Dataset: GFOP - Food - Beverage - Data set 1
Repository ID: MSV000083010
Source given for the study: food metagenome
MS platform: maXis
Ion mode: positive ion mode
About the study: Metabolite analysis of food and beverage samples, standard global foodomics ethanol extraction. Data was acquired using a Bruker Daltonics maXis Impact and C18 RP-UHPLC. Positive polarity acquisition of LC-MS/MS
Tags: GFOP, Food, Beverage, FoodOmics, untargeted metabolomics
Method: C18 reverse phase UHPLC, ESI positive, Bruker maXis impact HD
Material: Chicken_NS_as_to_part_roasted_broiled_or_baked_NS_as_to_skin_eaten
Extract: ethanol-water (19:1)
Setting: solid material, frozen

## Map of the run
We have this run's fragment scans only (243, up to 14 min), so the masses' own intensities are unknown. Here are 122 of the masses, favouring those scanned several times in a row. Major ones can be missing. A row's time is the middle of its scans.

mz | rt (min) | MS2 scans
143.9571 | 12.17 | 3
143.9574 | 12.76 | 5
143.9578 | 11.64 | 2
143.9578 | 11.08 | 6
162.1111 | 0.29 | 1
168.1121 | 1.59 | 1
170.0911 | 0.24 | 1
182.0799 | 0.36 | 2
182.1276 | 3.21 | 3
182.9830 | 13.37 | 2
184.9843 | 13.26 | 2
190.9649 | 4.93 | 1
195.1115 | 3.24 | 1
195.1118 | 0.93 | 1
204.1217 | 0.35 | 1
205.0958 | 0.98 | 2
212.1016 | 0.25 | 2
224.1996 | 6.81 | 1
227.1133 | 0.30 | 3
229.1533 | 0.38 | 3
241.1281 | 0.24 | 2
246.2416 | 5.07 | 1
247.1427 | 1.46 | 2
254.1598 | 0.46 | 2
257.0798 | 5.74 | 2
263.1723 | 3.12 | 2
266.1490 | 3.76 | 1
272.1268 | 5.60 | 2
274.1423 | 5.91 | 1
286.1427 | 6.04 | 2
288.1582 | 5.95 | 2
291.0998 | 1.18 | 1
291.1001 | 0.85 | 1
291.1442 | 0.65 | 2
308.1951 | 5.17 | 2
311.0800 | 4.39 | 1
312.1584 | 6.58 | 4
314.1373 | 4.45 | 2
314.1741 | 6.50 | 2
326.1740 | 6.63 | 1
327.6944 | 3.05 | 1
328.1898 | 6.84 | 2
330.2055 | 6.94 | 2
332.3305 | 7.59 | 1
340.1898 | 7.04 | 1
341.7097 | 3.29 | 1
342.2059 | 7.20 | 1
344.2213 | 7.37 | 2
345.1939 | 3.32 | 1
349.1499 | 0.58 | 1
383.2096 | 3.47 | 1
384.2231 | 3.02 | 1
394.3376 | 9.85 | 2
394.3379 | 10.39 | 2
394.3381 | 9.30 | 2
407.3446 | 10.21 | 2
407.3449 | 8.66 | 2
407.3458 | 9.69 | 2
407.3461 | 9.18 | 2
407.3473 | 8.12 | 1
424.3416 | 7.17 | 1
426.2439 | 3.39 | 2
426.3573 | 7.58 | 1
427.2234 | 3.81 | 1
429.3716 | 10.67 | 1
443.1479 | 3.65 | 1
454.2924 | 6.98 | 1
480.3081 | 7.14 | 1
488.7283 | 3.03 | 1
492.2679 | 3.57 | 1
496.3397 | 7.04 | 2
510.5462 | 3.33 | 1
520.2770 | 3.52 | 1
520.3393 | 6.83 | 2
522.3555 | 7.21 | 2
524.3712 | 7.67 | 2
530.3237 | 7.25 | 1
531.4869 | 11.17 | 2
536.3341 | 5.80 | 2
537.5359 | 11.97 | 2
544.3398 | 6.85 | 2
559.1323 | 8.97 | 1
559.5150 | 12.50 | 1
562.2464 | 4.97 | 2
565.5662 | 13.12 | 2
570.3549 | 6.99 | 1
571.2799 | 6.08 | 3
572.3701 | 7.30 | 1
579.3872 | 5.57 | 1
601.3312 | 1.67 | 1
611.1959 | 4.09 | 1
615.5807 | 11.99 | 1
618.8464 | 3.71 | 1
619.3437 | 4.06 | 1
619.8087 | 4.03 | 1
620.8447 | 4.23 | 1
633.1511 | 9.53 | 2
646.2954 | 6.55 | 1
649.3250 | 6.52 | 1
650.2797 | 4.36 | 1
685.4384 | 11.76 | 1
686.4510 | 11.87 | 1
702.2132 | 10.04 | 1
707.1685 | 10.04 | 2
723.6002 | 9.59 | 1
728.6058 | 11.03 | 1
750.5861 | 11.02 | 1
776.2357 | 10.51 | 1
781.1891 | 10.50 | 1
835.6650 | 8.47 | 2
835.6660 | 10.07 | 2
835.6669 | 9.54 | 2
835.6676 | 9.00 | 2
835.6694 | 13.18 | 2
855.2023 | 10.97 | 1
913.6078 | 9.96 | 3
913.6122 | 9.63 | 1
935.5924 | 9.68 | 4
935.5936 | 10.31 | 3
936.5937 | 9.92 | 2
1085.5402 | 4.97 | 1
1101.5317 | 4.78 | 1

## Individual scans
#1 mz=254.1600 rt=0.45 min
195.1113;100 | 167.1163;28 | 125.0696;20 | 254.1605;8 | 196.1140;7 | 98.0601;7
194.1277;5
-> [M+H]+ of C11H19N5O2; a weak lead is Verpacamide A, NC(N)=NCCCC1NC(=O)C2CCCN2C1=O or something close to it. (p = 0.68).
Assigned peaks:
- 254.1605 C11H20N5O2+ precursor
- 195.1113 C10H15N2O2+
- 194.1277 C10H16N3O+
- 167.1163 C9H15N2O+
- 125.0696 C6H9N2O+
- 98.0601 C5H8NO+

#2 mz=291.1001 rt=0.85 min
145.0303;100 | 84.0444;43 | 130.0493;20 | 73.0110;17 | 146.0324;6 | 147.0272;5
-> C11H18N2O5S, [M+H]+: Glutamyl-S-allylcysteine or an isomer (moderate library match). C(=O)(O)C(N)CCC(=O)NC(CSCC=C)C(=O)O. Class: Organic acids and derivatives > Carboxylic acids and derivatives.
Assigned peaks:
- 145.0303 C6H9O2S+
- 130.0493 C5H8NO3+
- 84.0444 C4H6NO+
- 73.0110 C3H5S+

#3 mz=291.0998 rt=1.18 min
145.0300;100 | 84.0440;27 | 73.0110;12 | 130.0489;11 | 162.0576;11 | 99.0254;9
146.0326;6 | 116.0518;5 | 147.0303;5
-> [M+H]+ of C11H18N2O5S; best candidate, uncertain: CC=CSCC(NC(=O)CCC(N)C(=O)O)C(=O)O. (p = 0.64). Likely class: Carboxylic acids and derivatives.
Ranked candidates for C11H18N2O5S [M+H]+:
- CC=CSCC(NC(=O)CCC(N)C(=O)O)C(=O)O, p=0.64
- none of these, p=0.36
Assigned peaks:
- 162.0576 C6H12NO2S+
- 145.0300 C6H9O2S+
- 130.0489 C5H8NO3+
- 116.0518 C5H10NS+
- 99.0254 C5H7S+
- 84.0440 C4H6NO+
- 73.0110 C3H5S+

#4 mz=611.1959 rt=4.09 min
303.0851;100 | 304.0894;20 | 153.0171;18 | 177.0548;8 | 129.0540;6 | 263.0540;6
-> [M+H]+ of C28H34O15; a weak lead is Hesperidin, COc1ccc(C2CC(=O)c3c(O)cc(OC4OC(COC5OC(C)C(O)C(O)C5O)C(O)C(O)C4O)cc3O2)cc1O or something close to it. (p = 0.51). Likely class: Flavonoids.
Assigned peaks:
- 303.0851 C16H15O6+
- 263.0540 C13H11O6+
- 177.0548 C10H9O3+
- 153.0171 C7H5O4+
- 129.0540 C6H9O3+

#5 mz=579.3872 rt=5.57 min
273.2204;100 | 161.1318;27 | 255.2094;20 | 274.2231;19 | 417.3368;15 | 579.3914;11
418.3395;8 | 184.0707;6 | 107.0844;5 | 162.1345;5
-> [M+H]+ of C33H54O8; probably Timosaponin a1, CC1CCC2(OC1)OC1CC3C4CCC5CC(OC6OC(CO)C(O)C(O)C6O)CCC5(C)C4CCC3(C)C1C2C or a near isomer. (p = 0.72).
Ranked candidates:
- Timosaponin a1, CC1CCC2(OC1)OC1CC3C4CCC5CC(OC6OC(CO)C(O)C(O)C6O)CCC5(C)C4CCC3(C)C1C2C as [M+H]+, p=0.20
- Asparagoside B, CC(CCC1(O)OC2CC3C4CCC5CC(O)CCC5(C)C4CCC3(C)C2C1C)COC1OC(CO)C(O)C(O)C1O as [M+H-H2O]+, p=0.07
- none of these, p=0.73
Assigned peaks:
- 579.3914 C33H55O8+ precursor
- 417.3368 C27H45O3+
- 273.2204 C19H29O+
- 255.2094 C19H27+
- 161.1318 C12H17+
- 107.0844 C8H11+

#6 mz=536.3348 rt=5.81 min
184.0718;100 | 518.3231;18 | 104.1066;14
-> A weak lead: LPC 18:2;O, C26H50NO8P, [M+H]+. (p = 0.93).
Assigned peaks:
- 518.3231 C26H49NO7P+
- 184.0718 C5H15NO4P+
- 104.1066 C5H14NO+

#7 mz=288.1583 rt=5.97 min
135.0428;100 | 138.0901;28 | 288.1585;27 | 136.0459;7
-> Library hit: Piperanine; C17H21NO3; [M+H]+; O1COc2cc(CCC=CC(=O)N3CCCCC3)ccc21. No standard was run, so an isomer is possible. Class: Organoheterocyclic compounds / Benzodioxoles.
Assigned peaks:
- 288.1585 C17H22NO3+ precursor
- 138.0901 C8H12NO+ (*C=CC(=O)N1CCCCC1)
- 135.0428 C8H7O2+ methylenedioxybenzyl or methoxybenzoyl

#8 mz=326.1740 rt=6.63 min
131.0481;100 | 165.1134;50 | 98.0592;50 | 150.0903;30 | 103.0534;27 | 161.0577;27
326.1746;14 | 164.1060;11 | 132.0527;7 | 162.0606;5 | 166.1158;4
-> [M+H]+ of C20H23NO3; best candidate, uncertain: O=C(C=CC=CCCC=Cc1ccc2c(c1)OCO2)N1CCCC1. (p = 0.70). Likely class: Benzodioxoles.
Ranked candidates for C20H23NO3 [M+H]+:
- O=C(C=CC=CCCC=Cc1ccc2c(c1)OCO2)N1CCCC1, p=0.70
- none of these, p=0.30
Assigned peaks:
- 326.1746 C20H24NO3+ precursor
- 164.1060 C10H14NO+
- 161.0577 C10H9O2+
- 150.0903 C9H12NO+
- 131.0481 C9H7O+
- 103.0534 C8H7+
- 98.0592 C5H8NO+

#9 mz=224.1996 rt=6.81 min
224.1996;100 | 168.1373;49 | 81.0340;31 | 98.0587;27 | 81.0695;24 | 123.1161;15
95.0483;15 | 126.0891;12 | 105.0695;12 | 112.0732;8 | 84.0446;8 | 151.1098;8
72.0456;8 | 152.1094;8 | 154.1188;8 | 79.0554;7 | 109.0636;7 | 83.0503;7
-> C14H25NO, seen as [M+H]+. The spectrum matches Pellitorine, CCCCCC=CC=CC(O)=NCC(C)C (MSI level 2). The isomer FA 10:2 amide of isobutylamine fits about as well.
Assigned peaks:
- 224.1996 C14H26NO+ precursor
- 168.1373 C10H18NO+
- 151.1098 C10H15O+
- 126.0891 C7H12NO+
- 123.1161 C9H15+
- 112.0732 C6H10NO+
- 109.0636 C7H9O+
- 105.0695 C8H9+
- 98.0587 C5H8NO+
- 95.0483 C6H7O+
- 84.0446 C4H6NO+
- 83.0503 C5H7O+
- 81.0695 C6H9+
- 81.0340 C5H5O+
- 79.0554 C6H7+
- 72.0456 C3H6NO+

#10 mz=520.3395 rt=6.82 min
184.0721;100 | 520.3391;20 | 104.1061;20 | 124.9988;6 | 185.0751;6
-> Level 3: LPC 18:2 | C26H50NO7P | [M+H]+. Double-bond position and branching are not determined.
Assigned peaks:
- 520.3391 C26H51NO7P+ precursor
- 184.0721 C5H15NO4P+
- 124.9988 C2H6O4P+
- 104.1061 C5H14NO+

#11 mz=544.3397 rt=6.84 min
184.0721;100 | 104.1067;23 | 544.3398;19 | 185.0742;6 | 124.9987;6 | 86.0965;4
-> LPC 20:4, C28H50NO7P, [M+H]+; lysophosphatidylcholine by its class-specific fragments.
Assigned peaks:
- 544.3398 C28H51NO7P+ precursor
- 184.0721 C5H15NO4P+
- 124.9987 C2H6O4P+
- 104.1067 C5H14NO+
- 86.0965 C5H12N+

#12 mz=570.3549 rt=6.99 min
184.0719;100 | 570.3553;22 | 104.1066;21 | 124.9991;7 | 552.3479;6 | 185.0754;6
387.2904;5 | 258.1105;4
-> Likely the lipid LPC 22:5 (C30H52NO7P, [M+H]+). (p = 0.89).
Assigned peaks:
- 570.3553 C30H53NO7P+ precursor
- 552.3479 C30H51NO6P+
- 184.0719 C5H15NO4P+
- 124.9991 C2H6O4P+
- 104.1066 C5H14NO+

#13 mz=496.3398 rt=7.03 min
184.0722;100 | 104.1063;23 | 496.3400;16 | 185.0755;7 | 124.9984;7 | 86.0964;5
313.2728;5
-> LPC 16:0, C24H50NO7P, [M+H]+; lysophosphatidylcholine by its class-specific fragments. The spectrum gives chain length, not branching or attachment site.
Assigned peaks:
- 496.3400 C24H51NO7P+ precursor
- 313.2728 C19H37O3+
- 184.0722 C5H15NO4P+
- 124.9984 C2H6O4P+
- 104.1063 C5H14NO+
- 86.0964 C5H12N+

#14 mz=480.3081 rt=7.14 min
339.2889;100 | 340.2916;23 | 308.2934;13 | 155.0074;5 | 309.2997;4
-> Fragments are those of a lysophosphatidylethanolamine. Mass fits LPE 18:1, C23H46NO7P, as [M+H]+.
Assigned peaks:
- 339.2889 C21H39O3+
- 308.2934 C20H38NO+

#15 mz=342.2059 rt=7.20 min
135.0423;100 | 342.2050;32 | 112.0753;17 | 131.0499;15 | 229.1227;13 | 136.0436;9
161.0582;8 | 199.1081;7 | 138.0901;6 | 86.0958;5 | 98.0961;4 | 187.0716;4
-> Level 2: Pipernonaline | C21H27NO3 | [M+H]+ | C(=CCCCCC=CC(=O)N1CCCCC1)c1ccc2c(c1)OCO2.
Assigned peaks:
- 342.2050 C21H28NO3+ precursor
- 229.1227 C15H17O2+ (*C=CCCCCC=Cc1ccc2c(c1)OCO2)
- 199.1081 C14H15O+
- 161.0582 C10H9O2+ (*CC=Cc1ccc2c(c1)OCO2)
- 138.0901 C8H12NO+ (*C=CC(=O)N1CCCCC1)
- 135.0423 C8H7O2+
- 131.0499 C9H7O+
- 112.0753 C6H10NO+ (*C(=O)N1CCCCC1)
- 98.0961 C6H12N+
- 86.0958 C5H12N+ (*N1CCCCC1)

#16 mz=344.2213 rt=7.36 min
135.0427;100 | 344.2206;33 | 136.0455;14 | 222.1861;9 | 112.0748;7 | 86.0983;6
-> Neutral formula C21H29NO3 ([M+H]+); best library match Piperolein B, SMILES O=C(CCCCCCC=Cc1ccc2c(c1)OCO2)N1CCCCC1. Class: Benzodioxoles.
Assigned peaks:
- 344.2206 C21H30NO3+ precursor
- 222.1861 C14H24NO+ (*C=CCCCCCCC(=O)N1CCCCC1)
- 135.0427 C8H7O2+
- 112.0748 C6H10NO+ (*C(=O)N1CCCCC1)

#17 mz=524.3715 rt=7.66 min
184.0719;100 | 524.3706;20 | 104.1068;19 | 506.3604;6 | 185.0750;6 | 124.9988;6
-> lysophosphatidylcholine; LPC 18:0; C26H54NO7P; [M+H]+. The spectrum gives chain length, not branching or attachment site.
Assigned peaks:
- 524.3706 C26H55NO7P+ precursor
- 506.3604 C26H53NO6P+
- 184.0719 C5H15NO4P+
- 124.9988 C2H6O4P+
- 104.1068 C5H14NO+

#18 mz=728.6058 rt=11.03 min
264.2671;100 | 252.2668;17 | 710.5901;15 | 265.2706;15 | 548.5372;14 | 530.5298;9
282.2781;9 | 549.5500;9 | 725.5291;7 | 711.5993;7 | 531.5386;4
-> The fragments point to hexosylceramide: HexCer 18:1;O2/18:0, C42H81NO8, [M+H]+. Double-bond positions are not determined.
Assigned peaks:
- 710.5901 C42H80NO7+
- 548.5372 C36H70NO2+
- 530.5298 C36H68NO+
- 282.2781 C18H36NO+
- 264.2671 C18H34N+
- 252.2668 C17H34N+

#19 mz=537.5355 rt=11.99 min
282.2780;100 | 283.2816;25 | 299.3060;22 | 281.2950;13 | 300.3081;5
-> [M+H]+ of C34H68N2O2; a weak lead is N-[2-(hexadecanoylamino)ethyl]hexadecanamide, CCCCCCCCCCCCCCCC(=O)NCCNC(=O)CCCCCCCCCCCCCCC or something close to it. (p = 0.68). Likely class: Fatty Acyls.
Assigned peaks:
- 299.3060 C18H39N2O+
- 282.2780 C18H36NO+
- 281.2950 C18H37N2+

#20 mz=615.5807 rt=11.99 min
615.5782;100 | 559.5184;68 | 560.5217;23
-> [M+Na]+ of C38H76N2O2; a weak lead is CCCCCCCCCCCCCCCCCC(=O)NCCNC(=O)CCCCCCCCCCCCCCCCC or something close to it. (p = 0.66). Likely class: Fatty Acyls. Another ion of the same compound would help confirm this.
Assigned peaks:
- 615.5782 C38H76N2NaO2+ precursor
- 559.5184 C34H68N2NaO2+

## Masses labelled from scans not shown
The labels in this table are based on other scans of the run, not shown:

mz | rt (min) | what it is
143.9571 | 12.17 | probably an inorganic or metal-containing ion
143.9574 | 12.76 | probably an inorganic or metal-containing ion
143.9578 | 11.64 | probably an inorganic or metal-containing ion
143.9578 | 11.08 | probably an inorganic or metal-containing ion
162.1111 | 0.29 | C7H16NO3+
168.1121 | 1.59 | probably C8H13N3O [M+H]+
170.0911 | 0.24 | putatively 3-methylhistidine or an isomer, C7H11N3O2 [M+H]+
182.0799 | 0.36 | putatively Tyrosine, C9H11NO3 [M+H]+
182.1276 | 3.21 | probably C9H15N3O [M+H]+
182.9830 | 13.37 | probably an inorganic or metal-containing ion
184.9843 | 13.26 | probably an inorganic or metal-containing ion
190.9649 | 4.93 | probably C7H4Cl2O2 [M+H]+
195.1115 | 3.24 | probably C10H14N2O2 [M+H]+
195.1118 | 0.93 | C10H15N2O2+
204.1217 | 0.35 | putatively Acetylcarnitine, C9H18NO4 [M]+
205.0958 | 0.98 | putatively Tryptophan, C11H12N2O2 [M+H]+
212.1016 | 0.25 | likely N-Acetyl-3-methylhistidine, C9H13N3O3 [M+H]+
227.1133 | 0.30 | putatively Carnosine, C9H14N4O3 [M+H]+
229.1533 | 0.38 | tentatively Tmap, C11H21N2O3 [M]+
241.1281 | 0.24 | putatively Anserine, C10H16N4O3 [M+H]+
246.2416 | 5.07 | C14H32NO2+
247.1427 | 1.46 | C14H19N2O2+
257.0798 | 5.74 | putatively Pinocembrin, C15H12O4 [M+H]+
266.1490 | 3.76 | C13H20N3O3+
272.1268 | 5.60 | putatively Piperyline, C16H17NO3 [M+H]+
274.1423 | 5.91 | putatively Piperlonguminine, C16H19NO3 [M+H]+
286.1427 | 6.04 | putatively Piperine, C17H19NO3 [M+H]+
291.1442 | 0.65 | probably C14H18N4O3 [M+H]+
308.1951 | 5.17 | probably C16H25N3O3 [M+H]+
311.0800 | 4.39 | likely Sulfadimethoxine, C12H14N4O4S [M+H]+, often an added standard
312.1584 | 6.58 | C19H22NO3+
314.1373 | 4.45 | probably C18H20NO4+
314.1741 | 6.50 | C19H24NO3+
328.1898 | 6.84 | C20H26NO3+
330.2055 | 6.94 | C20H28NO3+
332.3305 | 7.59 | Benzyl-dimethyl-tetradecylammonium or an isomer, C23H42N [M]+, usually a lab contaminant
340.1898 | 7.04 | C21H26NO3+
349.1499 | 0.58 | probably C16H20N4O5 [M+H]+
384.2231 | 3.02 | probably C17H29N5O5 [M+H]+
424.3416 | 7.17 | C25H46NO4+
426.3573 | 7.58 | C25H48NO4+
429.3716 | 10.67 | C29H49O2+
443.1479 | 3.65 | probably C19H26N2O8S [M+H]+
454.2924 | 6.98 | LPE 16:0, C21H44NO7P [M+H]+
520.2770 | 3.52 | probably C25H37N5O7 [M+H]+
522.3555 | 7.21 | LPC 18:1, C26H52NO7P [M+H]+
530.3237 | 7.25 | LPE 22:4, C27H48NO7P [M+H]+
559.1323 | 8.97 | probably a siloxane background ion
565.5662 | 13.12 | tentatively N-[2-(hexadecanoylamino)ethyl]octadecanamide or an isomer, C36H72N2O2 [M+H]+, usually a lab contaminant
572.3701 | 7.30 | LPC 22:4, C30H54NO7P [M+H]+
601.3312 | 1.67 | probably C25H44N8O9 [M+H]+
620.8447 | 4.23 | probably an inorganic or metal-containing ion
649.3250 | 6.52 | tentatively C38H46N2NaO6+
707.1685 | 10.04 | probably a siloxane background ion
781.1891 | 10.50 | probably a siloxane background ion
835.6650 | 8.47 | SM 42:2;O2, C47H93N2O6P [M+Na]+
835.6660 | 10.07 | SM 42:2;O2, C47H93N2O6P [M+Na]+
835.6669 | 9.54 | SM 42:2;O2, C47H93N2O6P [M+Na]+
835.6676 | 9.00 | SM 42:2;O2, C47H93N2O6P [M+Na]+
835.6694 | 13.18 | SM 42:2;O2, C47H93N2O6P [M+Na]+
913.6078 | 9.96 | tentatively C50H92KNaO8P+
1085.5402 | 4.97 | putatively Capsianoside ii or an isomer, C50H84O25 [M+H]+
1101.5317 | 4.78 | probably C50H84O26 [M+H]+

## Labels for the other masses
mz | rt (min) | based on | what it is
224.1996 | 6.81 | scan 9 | putatively Pellitorine or an isomer, C14H25NO [M+H]+
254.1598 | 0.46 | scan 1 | tentatively Verpacamide A or an isomer, C11H19N5O2 [M+H]+
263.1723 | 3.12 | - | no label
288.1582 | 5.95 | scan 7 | putatively Piperanine, C17H21NO3 [M+H]+
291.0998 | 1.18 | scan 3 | tentatively CC=CSCC(NC(=O)CCC(N)C(=O)O)C(=O)O, C11H18N2O5S [M+H]+
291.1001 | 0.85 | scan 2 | tentatively Glutamyl-S-allylcysteine or an isomer, C11H18N2O5S [M+H]+
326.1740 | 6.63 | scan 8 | tentatively O=C(C=CC=CCCC=Cc1ccc2c(c1)OCO2)N1CCCC1, C20H23NO3 [M+H]+
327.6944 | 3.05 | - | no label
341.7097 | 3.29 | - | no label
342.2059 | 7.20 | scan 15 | putatively Pipernonaline, C21H27NO3 [M+H]+
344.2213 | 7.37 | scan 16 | putatively Piperolein B, C21H29NO3 [M+H]+
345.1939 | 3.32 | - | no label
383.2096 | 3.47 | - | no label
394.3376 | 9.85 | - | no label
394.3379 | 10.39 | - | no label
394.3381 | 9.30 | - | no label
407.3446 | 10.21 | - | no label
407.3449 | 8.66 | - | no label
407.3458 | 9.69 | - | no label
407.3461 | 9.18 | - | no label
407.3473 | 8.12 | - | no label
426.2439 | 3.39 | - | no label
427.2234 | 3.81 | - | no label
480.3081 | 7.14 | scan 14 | LPE 18:1, C23H46NO7P [M+H]+
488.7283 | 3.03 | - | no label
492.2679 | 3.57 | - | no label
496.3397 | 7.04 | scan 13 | LPC 16:0, C24H50NO7P [M+H]+
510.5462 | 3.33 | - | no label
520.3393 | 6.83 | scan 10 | LPC 18:2, C26H50NO7P [M+H]+
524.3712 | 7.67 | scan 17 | LPC 18:0, C26H54NO7P [M+H]+
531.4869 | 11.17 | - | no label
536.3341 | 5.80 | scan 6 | tentatively LPC 18:2;O, C26H50NO8P [M+H]+
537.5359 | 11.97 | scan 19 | tentatively N-[2-(hexadecanoylamino)ethyl]hexadecanamide or an isomer, C34H68N2O2 [M+H]+, usually a lab contaminant
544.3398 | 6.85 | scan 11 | LPC 20:4, C28H50NO7P [M+H]+
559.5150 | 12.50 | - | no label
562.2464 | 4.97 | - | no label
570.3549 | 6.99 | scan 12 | likely LPC 22:5, C30H52NO7P [M+H]+
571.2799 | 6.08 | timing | probably [2M+H]+ of the molecule that gives 286.1427 (putatively Piperine)
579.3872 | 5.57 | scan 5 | likely Timosaponin a1 or an isomer, C33H54O8 [M+H]+
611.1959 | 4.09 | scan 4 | tentatively Hesperidin or an isomer, C28H34O15 [M+H]+
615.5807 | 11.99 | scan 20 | tentatively CCCCCCCCCCCCCCCCCC(=O)NCCNC(=O)CCCCCCCCCCCCCCCCC or an isomer, C38H76N2O2 [M+Na]+, usually a lab contaminant
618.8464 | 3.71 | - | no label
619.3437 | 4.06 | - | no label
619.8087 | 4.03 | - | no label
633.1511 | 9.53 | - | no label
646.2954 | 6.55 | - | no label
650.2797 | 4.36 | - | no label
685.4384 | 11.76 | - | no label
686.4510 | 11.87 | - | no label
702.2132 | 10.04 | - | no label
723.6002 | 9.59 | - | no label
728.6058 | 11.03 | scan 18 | HexCer 18:1;O2/18:0, C42H81NO8 [M+H]+
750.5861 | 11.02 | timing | probably [M+Na]+ of the molecule that gives 728.6058 (HexCer 18:1;O2/18:0)
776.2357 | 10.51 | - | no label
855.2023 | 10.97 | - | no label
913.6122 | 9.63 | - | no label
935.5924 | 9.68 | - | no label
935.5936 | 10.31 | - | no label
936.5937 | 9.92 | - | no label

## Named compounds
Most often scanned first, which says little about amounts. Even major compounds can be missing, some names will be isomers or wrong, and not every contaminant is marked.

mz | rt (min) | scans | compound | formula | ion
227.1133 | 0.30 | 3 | putatively Carnosine | C9H14N4O3 | [M+H]+
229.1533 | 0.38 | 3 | tentatively Tmap | C11H21N2O3 | [M]+
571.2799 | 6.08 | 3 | putatively Piperine | C17H19NO3 | probably [2M+H]+
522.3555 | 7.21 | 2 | LPC 18:1 | C26H52NO7P | [M+H]+
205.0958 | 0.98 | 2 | putatively Tryptophan | C11H12N2O2 | [M+H]+
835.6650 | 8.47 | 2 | SM 42:2;O2 | C47H93N2O6P | [M+Na]+
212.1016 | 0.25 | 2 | likely N-Acetyl-3-methylhistidine | C9H13N3O3 | [M+H]+
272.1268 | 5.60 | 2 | putatively Piperyline | C16H17NO3 | [M+H]+
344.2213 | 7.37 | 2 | putatively Piperolein B | C21H29NO3 | [M+H]+
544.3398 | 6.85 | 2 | LPC 20:4 | C28H50NO7P | [M+H]+
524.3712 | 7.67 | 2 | LPC 18:0 | C26H54NO7P | [M+H]+
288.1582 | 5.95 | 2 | putatively Piperanine | C17H21NO3 | [M+H]+
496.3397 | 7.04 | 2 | LPC 16:0 | C24H50NO7P | [M+H]+
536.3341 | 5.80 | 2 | tentatively LPC 18:2;O | C26H50NO8P | [M+H]+
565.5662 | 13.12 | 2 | tentatively N-[2-(hexadecanoylamino)ethyl]octadecanamide or an isomer, usually a lab contaminant | C36H72N2O2 | [M+H]+
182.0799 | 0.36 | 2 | putatively Tyrosine | C9H11NO3 | [M+H]+
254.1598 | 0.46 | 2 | tentatively Verpacamide A or an isomer | C11H19N5O2 | [M+H]+
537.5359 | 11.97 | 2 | tentatively N-[2-(hexadecanoylamino)ethyl]hexadecanamide or an isomer, usually a lab contaminant | C34H68N2O2 | [M+H]+
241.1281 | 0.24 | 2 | putatively Anserine | C10H16N4O3 | [M+H]+
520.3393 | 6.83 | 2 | LPC 18:2 | C26H50NO7P | [M+H]+
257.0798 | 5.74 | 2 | putatively Pinocembrin | C15H12O4 | [M+H]+
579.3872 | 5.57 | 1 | likely Timosaponin a1 or an isomer | C33H54O8 | [M+H]+
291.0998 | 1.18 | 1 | tentatively CC=CSCC(NC(=O)CCC(N)C(=O)O)C(=O)O | C11H18N2O5S | [M+H]+
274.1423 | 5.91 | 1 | putatively Piperlonguminine | C16H19NO3 | [M+H]+
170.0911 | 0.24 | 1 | putatively 3-methylhistidine or an isomer | C7H11N3O2 | [M+H]+
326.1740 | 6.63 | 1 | tentatively O=C(C=CC=CCCC=Cc1ccc2c(c1)OCO2)N1CCCC1 | C20H23NO3 | [M+H]+
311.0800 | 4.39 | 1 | likely Sulfadimethoxine, often an added standard | C12H14N4O4S | [M+H]+
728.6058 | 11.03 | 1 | HexCer 18:1;O2/18:0 | C42H81NO8 | [M+H]+
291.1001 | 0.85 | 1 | tentatively Glutamyl-S-allylcysteine or an isomer | C11H18N2O5S | [M+H]+
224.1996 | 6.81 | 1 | putatively Pellitorine or an isomer | C14H25NO | [M+H]+
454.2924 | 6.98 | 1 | LPE 16:0 | C21H44NO7P | [M+H]+
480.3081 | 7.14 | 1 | LPE 18:1 | C23H46NO7P | [M+H]+
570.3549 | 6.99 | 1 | likely LPC 22:5 | C30H52NO7P | [M+H]+
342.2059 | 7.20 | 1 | putatively Pipernonaline | C21H27NO3 | [M+H]+
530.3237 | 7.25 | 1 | LPE 22:4 | C27H48NO7P | [M+H]+
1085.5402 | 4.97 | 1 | putatively Capsianoside ii or an isomer | C50H84O25 | [M+H]+
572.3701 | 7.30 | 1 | LPC 22:4 | C30H54NO7P | [M+H]+
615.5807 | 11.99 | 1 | tentatively CCCCCCCCCCCCCCCCCC(=O)NCCNC(=O)CCCCCCCCCCCCCCCCC or an isomer, usually a lab contaminant | C38H76N2O2 | [M+Na]+
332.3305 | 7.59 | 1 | Benzyl-dimethyl-tetradecylammonium or an isomer, usually a lab contaminant | C23H42N | [M]+
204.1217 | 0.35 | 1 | putatively Acetylcarnitine | C9H18NO4 | [M]+
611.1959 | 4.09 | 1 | tentatively Hesperidin or an isomer | C28H34O15 | [M+H]+